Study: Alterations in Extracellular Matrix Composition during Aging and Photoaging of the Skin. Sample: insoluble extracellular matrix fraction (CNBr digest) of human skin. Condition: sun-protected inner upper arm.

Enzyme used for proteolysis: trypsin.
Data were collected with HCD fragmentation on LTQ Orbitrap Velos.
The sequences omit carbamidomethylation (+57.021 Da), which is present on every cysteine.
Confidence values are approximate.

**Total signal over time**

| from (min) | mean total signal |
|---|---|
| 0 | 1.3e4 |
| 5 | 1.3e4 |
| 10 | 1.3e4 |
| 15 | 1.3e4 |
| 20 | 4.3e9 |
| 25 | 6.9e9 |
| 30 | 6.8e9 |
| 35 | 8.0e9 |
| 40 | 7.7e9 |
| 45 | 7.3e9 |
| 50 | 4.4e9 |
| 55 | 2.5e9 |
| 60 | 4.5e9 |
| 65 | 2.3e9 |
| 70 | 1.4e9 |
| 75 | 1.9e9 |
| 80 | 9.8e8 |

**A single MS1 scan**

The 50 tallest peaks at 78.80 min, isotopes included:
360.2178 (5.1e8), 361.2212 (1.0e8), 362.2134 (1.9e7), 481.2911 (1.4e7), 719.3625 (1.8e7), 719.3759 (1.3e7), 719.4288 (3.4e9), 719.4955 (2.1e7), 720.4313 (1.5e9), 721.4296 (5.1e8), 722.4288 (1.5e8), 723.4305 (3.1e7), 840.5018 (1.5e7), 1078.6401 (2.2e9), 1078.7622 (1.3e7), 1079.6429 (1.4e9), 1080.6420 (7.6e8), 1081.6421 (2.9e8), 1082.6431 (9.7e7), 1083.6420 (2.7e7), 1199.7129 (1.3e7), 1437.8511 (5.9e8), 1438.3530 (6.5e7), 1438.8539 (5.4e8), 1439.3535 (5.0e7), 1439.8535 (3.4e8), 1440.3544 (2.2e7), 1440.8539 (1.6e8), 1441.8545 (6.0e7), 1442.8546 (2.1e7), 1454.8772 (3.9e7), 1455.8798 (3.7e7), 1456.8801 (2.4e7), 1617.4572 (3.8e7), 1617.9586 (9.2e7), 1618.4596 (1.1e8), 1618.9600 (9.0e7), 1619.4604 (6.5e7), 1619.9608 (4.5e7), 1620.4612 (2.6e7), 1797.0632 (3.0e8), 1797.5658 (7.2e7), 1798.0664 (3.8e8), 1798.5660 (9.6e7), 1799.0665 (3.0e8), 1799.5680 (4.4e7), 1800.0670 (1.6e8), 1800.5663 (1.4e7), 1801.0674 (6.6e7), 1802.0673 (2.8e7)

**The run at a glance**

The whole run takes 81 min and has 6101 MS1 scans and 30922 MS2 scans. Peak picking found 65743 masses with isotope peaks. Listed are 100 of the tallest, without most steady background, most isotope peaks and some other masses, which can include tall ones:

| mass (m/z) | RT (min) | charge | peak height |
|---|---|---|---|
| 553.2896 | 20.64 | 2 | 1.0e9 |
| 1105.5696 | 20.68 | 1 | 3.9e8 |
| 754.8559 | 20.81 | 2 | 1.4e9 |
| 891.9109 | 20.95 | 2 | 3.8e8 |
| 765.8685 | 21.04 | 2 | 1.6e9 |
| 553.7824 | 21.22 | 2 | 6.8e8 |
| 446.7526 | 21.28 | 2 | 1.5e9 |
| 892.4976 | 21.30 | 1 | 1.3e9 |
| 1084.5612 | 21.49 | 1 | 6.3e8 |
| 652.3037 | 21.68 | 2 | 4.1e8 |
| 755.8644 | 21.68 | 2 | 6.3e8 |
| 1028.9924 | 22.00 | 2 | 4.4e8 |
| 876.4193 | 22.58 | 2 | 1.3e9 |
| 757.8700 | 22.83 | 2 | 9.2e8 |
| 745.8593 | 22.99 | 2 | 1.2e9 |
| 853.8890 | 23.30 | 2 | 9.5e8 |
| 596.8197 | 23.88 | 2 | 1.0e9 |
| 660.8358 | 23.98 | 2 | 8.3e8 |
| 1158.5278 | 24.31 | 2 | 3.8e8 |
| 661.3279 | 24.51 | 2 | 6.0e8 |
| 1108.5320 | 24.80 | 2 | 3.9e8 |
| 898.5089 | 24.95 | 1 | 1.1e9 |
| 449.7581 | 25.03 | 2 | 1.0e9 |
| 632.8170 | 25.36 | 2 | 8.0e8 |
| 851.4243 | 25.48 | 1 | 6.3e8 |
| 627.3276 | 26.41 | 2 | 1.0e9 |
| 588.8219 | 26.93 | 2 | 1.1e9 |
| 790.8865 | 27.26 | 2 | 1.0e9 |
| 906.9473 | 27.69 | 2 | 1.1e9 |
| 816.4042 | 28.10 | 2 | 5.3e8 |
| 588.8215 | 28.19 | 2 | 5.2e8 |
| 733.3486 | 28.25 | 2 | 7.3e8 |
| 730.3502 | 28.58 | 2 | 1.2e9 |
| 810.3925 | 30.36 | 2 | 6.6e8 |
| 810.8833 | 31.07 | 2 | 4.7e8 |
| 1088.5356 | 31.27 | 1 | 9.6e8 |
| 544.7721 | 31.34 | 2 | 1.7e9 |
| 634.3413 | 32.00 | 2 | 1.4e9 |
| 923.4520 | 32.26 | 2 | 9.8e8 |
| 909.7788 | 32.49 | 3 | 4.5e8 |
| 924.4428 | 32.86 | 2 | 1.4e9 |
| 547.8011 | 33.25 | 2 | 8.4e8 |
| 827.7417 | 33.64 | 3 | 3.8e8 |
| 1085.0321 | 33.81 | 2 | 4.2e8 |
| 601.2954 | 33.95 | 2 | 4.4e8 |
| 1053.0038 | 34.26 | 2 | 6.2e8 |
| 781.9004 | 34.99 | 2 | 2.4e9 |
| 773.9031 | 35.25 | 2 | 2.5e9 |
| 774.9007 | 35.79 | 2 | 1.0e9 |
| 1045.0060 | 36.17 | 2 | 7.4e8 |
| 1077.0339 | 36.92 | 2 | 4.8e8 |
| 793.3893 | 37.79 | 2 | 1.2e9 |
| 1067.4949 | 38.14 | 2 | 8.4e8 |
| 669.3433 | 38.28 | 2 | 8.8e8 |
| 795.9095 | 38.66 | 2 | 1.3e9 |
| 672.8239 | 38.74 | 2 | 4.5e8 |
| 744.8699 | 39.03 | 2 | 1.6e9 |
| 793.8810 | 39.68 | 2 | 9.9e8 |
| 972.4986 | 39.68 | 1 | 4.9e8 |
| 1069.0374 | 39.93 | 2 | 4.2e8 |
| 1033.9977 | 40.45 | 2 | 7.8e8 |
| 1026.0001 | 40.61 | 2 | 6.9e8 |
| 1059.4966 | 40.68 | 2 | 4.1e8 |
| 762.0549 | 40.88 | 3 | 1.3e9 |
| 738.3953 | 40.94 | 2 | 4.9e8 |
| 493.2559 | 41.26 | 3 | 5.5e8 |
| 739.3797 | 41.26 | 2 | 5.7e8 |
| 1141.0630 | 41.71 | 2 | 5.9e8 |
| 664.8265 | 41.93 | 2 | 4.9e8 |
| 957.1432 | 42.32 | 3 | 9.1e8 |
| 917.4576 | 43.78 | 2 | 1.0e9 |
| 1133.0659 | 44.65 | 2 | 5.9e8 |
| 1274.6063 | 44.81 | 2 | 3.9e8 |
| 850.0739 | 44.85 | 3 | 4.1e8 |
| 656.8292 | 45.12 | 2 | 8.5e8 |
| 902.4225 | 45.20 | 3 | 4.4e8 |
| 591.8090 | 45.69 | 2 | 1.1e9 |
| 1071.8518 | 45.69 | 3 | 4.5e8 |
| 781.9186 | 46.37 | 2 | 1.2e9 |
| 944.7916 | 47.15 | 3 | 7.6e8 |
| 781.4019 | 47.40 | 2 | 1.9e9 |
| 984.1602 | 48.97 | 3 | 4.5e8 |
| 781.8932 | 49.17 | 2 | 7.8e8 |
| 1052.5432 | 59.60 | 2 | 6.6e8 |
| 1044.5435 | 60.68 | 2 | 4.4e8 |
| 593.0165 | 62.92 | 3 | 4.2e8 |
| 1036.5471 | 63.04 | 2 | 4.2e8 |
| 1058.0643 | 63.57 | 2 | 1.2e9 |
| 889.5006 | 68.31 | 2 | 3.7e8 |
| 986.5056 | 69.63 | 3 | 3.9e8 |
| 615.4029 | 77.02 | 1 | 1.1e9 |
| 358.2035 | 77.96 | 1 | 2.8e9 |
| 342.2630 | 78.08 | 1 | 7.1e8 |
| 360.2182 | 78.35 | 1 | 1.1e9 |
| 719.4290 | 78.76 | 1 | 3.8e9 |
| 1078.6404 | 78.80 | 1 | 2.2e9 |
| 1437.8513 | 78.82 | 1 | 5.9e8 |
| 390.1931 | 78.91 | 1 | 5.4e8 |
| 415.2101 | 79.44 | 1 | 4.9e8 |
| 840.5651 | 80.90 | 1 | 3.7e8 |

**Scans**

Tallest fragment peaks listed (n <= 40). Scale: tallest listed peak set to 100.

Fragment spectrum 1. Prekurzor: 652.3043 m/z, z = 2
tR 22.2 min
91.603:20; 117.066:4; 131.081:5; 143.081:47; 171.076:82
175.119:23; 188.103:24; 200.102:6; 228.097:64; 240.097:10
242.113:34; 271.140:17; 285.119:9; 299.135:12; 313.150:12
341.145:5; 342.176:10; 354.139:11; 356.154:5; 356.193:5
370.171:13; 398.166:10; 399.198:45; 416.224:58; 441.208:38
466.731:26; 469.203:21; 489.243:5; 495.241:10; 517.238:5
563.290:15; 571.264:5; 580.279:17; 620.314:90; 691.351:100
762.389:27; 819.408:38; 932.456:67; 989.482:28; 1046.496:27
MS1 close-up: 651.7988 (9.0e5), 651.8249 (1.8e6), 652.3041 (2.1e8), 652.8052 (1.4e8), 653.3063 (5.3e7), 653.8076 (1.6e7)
Top hit: GSP[+15.9949]GGP[+15.9949]GAAGFP[+15.9949]GAR
Chance of being right: 0.75
Lower-ranked matches: nothing close
Source protein: Collagen alpha-1(III) chain (COL3A1, P02461), if the peptide is right
What each peak is:
a2	117.07
int. AA	143.08
int. P[+15.9949]G	171.08
y1	175.12
int. GAA	200.10
int. P[+15.9949]GG	228.10
b3-H2O	240.10
int. P[+15.9949]GA	242.11
int. GGP[+15.9949]G	285.12
int. GP[+15.9949]GA	299.14
int. P[+15.9949]GAA	313.15
int. P[+15.9949]GGP[+15.9949]	341.15
b5-H2O	354.14
int. P[+15.9949]GAAG	370.17
int. P[+15.9949]GGP[+15.9949]G	398.17
y4-NH3	399.20
y4	416.22
y10++	466.73
int. P[+15.9949]GGP[+15.9949]GA	469.20
y11++	495.24
int. P[+15.9949]GAAGF	517.24
y5	563.29
y13++	580.28
y6	620.31
y7	691.35
y8	762.39
y9	819.41
y10	932.46
y11	989.48
y12	1046.50

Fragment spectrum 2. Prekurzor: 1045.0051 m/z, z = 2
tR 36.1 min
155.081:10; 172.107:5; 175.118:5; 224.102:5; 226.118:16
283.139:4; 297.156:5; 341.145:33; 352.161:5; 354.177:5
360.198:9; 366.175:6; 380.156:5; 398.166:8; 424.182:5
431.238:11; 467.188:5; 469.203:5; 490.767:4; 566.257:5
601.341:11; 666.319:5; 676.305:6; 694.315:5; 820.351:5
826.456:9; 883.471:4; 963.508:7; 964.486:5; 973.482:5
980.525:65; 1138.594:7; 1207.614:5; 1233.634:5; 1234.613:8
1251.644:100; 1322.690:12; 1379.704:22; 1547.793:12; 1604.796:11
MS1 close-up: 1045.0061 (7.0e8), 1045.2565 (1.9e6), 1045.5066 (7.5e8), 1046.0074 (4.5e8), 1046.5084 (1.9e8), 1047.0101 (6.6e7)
Top hit: GSPGADGPAGAP[+15.9949]GTPGPQGIAGQR
Chance of being right: 0.90
Lower-ranked matches: nothing close
Source protein: Collagen alpha-1(I) chain (COL1A1, P02452)
What each peak is:
int. PG	155.08
y1	175.12
b3-H2O	224.10
int. PQ	226.12
int. GPQ	283.14
int. PAGA	297.16
int. PGAD	341.15
b5-H2O	352.16
y3	360.20
int. PGADG	398.17
y4	431.24
b6-H2O	467.19
y6	601.34
b11-H2O	820.35
y8	826.46
y9	883.47
y10-NH3	963.51
y10	980.53
y12	1138.59
y13-H2O	1233.63
y13-NH3	1234.61
y13	1251.64
y14	1322.69
y15	1379.70
y17	1547.79
y18	1604.80

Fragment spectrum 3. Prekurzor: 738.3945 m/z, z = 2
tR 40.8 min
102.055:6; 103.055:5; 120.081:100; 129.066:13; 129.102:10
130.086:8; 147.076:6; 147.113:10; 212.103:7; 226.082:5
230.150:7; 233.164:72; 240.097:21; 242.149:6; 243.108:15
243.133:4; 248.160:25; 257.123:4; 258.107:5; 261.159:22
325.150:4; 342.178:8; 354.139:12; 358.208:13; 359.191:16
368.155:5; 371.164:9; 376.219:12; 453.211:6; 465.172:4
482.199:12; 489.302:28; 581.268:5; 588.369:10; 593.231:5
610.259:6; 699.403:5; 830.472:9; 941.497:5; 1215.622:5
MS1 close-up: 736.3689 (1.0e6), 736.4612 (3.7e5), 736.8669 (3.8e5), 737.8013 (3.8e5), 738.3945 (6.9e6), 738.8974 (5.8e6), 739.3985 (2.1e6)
Top hit: FLEQQNQVLQTK
Chance of being right: 0.99
Lower-ranked matches: nothing close
Source protein: Keratin, type II cytoskeletal 2 epidermal (KRT2, P35908) (or a close relative)
What each peak is:
immonium E	102.06
immonium F	120.08
y1-H2O	129.10
y1-NH3	130.09
y1	147.11
y2-H2O	230.15
a2	233.16
int. EQ-H2O	240.10
int. LQ	242.15
int. QN	243.11
int. LE	243.13
y2	248.16
int. QQ	257.12
int. EQ	258.11
b2	261.16
int. NQV	342.18
y3-H2O	358.21
y3-NH3	359.19
int. QQN	371.16
y3	376.22
y4	489.30
y5	588.37
y6-NH3	699.40
y7	830.47
y8-NH3	941.50
y10	1215.62

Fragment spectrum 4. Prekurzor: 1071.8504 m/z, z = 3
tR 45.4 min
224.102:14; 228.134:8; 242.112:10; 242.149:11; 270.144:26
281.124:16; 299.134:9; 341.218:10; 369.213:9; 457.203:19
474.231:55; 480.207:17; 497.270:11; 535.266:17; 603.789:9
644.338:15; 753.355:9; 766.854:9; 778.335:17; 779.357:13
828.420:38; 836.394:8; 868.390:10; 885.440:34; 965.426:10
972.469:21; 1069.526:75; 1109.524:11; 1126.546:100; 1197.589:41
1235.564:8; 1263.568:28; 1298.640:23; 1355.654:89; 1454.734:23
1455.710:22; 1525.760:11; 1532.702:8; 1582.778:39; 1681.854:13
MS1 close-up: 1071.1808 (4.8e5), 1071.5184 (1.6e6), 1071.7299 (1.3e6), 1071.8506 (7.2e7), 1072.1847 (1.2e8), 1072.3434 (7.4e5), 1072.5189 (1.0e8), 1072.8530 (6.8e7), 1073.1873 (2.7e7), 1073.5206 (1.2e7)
Top hit: GPSGPP[+15.9949]GPDGNKGEP[+15.9949]GVVGAVGTAGPSGPSGLP[+15.9949]GER
Chance of being right: 0.60
Lower-ranked matches: nothing close
Source protein: Collagen alpha-2(I) chain (COL1A2, P08123), if the peptide is right
What each peak is:
b3-H2O	224.10
int. VGA	228.13
b3	242.11
int. P[+15.9949]GV	270.14
b4-H2O	281.12
b4	299.13
int. P[+15.9949]GVV	369.21
y4-NH3	457.20
y4	474.23
int. PP[+15.9949]GPD	480.21
int. P[+15.9949]GVVGA	497.27
y11++	535.27
y6	644.34
b17++	766.85
b9	778.34
y8	828.42
b19-NH3++	836.39
y9	885.44
y10	972.47
y11	1069.53
y12-NH3	1109.52
y12	1126.55
y13	1197.59
a14	1235.56
b14	1263.57
y14	1298.64
y15	1355.65
y16	1454.73
b34++	1455.71
y17	1525.76
b17	1532.70
y18	1582.78
y19	1681.85

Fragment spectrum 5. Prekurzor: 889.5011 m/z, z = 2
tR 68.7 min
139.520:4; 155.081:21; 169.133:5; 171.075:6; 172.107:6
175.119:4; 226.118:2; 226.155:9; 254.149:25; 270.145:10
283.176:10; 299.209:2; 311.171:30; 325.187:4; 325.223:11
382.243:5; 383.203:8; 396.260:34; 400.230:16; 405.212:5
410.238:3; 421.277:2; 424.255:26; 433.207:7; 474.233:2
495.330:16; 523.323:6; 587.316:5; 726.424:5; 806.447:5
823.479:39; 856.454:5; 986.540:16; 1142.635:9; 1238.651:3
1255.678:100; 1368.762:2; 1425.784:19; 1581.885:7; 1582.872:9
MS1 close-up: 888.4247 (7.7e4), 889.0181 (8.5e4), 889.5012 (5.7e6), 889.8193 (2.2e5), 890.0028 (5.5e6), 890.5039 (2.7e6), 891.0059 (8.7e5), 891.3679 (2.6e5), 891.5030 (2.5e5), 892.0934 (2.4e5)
Top hit: VPGVGLP[+15.9949]GVYPGGVLPGAR
Chance of being right: 0.90
Lower-ranked matches: nothing close
Source protein: Elastin (ELN, P15502)
What each peak is:
int. PG	155.08
a2	169.13
int. P[+15.9949]G	171.08
y1	175.12
int. PGA	226.12
a3	226.16
b3	254.15
int. P[+15.9949]GV	270.15
int. PGVG	311.17
a5	382.24
y4-NH3	383.20
y4	400.23
b5	410.24
int. PGVGL	424.26
int. P[+15.9949]GVY	433.21
a6	495.33
b6	523.32
y8	726.42
y9-NH3	806.45
y9	823.48
y10	986.54
y12	1142.64
y13-NH3	1238.65
y13	1255.68
y14	1368.76
y15	1425.78
y17	1581.89

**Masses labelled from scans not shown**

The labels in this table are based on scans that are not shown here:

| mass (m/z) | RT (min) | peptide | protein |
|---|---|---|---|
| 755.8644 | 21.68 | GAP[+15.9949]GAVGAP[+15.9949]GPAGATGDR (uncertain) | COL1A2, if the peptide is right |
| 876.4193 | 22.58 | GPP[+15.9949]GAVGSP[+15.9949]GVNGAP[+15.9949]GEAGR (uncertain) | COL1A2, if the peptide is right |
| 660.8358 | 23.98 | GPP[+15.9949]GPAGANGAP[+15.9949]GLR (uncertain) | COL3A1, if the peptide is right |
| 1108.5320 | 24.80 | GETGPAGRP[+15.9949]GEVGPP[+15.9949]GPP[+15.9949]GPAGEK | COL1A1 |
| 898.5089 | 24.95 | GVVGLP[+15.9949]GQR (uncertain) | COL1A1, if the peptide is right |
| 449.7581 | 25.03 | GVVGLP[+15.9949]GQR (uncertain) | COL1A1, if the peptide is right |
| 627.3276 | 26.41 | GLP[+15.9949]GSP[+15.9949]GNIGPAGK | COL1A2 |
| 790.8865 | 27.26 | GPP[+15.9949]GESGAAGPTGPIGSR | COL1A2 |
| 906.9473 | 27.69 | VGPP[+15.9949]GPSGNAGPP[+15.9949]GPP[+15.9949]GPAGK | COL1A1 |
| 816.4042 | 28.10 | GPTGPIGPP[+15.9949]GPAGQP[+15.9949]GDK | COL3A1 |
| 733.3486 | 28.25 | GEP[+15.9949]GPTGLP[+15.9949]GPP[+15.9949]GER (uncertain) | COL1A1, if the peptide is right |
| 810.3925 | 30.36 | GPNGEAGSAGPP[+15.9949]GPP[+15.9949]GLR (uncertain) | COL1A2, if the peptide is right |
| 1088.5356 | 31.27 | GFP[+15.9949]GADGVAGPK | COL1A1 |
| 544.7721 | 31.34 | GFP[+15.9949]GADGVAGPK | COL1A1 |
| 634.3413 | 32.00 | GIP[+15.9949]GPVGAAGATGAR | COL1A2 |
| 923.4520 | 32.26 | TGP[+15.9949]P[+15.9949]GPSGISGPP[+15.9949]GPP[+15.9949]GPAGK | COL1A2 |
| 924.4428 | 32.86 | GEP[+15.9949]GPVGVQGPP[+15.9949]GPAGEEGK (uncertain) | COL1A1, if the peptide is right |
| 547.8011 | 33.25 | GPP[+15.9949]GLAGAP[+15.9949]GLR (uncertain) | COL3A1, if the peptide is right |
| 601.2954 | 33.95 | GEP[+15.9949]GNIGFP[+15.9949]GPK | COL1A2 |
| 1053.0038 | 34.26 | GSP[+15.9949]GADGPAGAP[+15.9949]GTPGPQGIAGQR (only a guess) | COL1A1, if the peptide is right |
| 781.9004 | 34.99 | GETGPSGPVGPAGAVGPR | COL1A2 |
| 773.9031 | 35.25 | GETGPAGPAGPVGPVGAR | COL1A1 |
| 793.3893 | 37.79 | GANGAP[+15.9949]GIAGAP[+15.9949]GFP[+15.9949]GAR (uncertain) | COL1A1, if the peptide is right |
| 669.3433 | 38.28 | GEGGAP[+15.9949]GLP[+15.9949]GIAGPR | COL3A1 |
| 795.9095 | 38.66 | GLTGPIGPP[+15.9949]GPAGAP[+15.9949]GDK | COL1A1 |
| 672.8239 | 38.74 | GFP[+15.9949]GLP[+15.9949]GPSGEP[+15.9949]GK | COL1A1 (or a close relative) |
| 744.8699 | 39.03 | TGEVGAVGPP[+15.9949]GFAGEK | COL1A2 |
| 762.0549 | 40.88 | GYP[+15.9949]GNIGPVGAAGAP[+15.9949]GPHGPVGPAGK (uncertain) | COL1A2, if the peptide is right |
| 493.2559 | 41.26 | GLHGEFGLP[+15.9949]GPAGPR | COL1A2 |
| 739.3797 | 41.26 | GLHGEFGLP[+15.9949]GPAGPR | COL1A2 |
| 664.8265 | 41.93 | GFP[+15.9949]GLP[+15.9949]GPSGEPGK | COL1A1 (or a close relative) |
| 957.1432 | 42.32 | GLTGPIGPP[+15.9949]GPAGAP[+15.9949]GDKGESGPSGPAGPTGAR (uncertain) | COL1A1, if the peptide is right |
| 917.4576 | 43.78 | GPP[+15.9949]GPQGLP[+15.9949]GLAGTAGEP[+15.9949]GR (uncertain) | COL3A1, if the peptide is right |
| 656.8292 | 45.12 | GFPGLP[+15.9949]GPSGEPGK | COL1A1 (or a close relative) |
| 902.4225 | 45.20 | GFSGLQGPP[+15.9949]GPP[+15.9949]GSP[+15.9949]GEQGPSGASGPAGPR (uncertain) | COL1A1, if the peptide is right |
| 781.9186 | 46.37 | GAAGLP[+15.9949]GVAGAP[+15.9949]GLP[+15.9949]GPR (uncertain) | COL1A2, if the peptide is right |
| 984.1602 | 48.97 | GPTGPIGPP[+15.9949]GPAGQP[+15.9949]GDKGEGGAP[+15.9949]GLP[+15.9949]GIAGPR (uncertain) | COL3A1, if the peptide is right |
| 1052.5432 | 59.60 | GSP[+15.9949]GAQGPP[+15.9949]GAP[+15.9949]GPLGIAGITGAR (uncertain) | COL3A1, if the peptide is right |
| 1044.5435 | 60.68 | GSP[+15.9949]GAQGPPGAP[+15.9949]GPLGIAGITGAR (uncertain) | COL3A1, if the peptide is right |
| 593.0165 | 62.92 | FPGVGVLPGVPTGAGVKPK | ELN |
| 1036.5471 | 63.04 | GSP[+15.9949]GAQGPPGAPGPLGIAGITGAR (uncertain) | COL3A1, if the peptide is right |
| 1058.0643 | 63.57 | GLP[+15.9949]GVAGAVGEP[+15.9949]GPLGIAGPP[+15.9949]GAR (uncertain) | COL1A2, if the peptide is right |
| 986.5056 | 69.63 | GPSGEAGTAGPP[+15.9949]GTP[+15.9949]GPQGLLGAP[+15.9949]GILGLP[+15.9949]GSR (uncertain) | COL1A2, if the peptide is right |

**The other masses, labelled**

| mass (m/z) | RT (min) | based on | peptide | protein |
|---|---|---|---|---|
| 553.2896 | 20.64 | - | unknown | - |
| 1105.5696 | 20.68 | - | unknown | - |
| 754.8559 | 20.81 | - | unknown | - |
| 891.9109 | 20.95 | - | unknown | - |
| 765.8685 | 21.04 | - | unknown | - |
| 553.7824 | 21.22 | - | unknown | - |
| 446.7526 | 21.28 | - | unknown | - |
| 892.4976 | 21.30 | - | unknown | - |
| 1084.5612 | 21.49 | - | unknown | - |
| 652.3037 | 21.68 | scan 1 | GSP[+15.9949]GGP[+15.9949]GAAGFP[+15.9949]GAR (uncertain) | COL3A1, if the peptide is right |
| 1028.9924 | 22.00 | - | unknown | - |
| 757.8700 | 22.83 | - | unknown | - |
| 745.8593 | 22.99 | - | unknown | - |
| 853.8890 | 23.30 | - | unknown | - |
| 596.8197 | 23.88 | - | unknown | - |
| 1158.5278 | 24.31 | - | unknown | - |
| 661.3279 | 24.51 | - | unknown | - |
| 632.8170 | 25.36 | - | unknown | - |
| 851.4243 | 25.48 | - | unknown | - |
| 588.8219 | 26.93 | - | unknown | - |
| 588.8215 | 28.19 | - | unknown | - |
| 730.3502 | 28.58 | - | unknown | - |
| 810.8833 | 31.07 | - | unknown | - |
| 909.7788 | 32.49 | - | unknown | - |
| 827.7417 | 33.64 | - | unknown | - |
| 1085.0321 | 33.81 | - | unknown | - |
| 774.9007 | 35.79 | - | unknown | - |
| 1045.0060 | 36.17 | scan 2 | GSPGADGPAGAP[+15.9949]GTPGPQGIAGQR | COL1A1 |
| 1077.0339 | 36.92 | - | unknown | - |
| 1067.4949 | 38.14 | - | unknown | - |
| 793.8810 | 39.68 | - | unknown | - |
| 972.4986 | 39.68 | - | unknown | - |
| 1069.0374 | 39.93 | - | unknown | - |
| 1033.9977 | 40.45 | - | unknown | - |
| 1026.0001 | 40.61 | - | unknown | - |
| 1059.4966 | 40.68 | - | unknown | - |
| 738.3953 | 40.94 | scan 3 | FLEQQNQVLQTK | KRT2 (or a close relative) |
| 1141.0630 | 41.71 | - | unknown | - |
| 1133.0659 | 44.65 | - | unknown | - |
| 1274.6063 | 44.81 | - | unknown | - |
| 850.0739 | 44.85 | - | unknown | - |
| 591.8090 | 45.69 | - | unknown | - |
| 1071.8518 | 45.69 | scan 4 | GPSGPP[+15.9949]GPDGNKGEP[+15.9949]GVVGAVGTAGPSGPSGLP[+15.9949]GER (uncertain) | COL1A2, if the peptide is right |
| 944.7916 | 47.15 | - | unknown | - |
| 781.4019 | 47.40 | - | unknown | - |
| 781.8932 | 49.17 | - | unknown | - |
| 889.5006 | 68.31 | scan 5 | VPGVGLP[+15.9949]GVYPGGVLPGAR | ELN |
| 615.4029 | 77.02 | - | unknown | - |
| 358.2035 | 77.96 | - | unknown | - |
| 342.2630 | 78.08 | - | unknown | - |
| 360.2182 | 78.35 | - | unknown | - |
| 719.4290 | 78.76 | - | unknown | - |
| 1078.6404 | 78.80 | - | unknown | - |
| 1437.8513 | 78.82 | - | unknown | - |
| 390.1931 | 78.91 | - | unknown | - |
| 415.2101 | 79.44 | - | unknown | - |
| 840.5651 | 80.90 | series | probably an ethoxylated polymer, in a series 44.026 Da apart in neutral mass | - |

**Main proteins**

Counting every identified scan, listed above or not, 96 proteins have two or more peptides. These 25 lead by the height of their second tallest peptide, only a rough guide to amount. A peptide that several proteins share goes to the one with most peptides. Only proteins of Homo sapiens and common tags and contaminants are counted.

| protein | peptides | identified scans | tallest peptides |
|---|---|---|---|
| Collagen alpha-1(I) chain (COL1A1, P02452) | 55 | 321 | 2.5e9 1.7e9 1.4e9 |
| Collagen alpha-2(I) chain (COL1A2, P08123) | 49 | 264 | 2.4e9 1.6e9 1.4e9 |
| Collagen alpha-1(III) chain (COL3A1, P02461) | 35 | 206 | 1.0e9 8.8e8 8.4e8 |
| Keratin, type II cytoskeletal 2 epidermal (KRT2, P35908) | 21 | 49 | 4.9e8 3.7e8 2.6e8 |
| Elastin (ELN, P15502) | 18 | 44 | 4.2e8 3.7e8 2.1e8 |
| Keratin, type I cytoskeletal 10 (KRT10, P13645) | 41 | 85 | 3.5e8 3.0e8 2.6e8 |
| Keratin, type II cytoskeletal 1 (KRT1, P04264) | 22 | 54 | 3.2e8 2.4e8 1.9e8 |
| Trypsin (P00761, Sus scrofa), a common contaminant | 3 | 8 | 1.4e8 1.3e8 3.8e7 |
| Collagen alpha-2(V) chain (COL5A2, P05997) | 9 | 11 | 1.4e8 6.3e7 3.7e7 |
| Keratin, type II cytoskeletal 5 (KRT5, P13647) | 11 | 16 | 7.5e7 5.6e7 5.1e7 |
| Keratin, type I cytoskeletal 14 (KRT14, P02533) | 20 | 29 | 8.8e7 5.0e7 4.7e7 |
| Collagen alpha-1(V) chain (COL5A1, P20908) | 5 | 14 | 5.5e7 3.8e7 3.0e7 |
| Decorin (DCN, P07585) | 9 | 17 | 3.3e7 3.2e7 2.1e7 |
| Serum amyloid P-component (APCS, P02743) | 6 | 8 | 4.8e7 3.1e7 2.6e7 |
| Mimecan (OGN, P20774) | 9 | 10 | 3.1e7 2.8e7 2.0e7 |
| Collagen alpha-3(VI) chain (COL6A3, P12111) | 53 | 69 | 3.0e7 2.7e7 2.3e7 |
| Collagen alpha-1(VI) chain (COL6A1, P12109) | 15 | 21 | 2.0e7 1.8e7 1.7e7 |
| Metalloproteinase inhibitor 3 (TIMP3, P35625) | 4 | 6 | 2.2e7 1.7e7 1.6e7 |
| Neutrophil defensin 3 (DEFA3, P59666) (or a close relative) | 2 | 3 | 7.1e7 1.7e7 |
| Periostin (POSTN, Q15063) | 18 | 24 | 1.6e7 1.4e7 9.4e6 |
| Fibulin-2 (FBLN2, P98095) | 11 | 15 | 9.7e7 1.3e7 6.5e6 |
| Lumican (LUM, P51884) | 6 | 9 | 3.4e7 1.3e7 1.1e7 |
| Histone H4 (H4C1, P62805) | 4 | 4 | 3.3e7 1.2e7 1.0e7 |
| Desmoplakin (DSP, P15924) | 32 | 35 | 1.4e7 1.1e7 1.0e7 |
| Keratin, type I cytoskeletal 9 (KRT9, P35527) | 9 | 12 | 1.1e7 1.1e7 9.0e6 |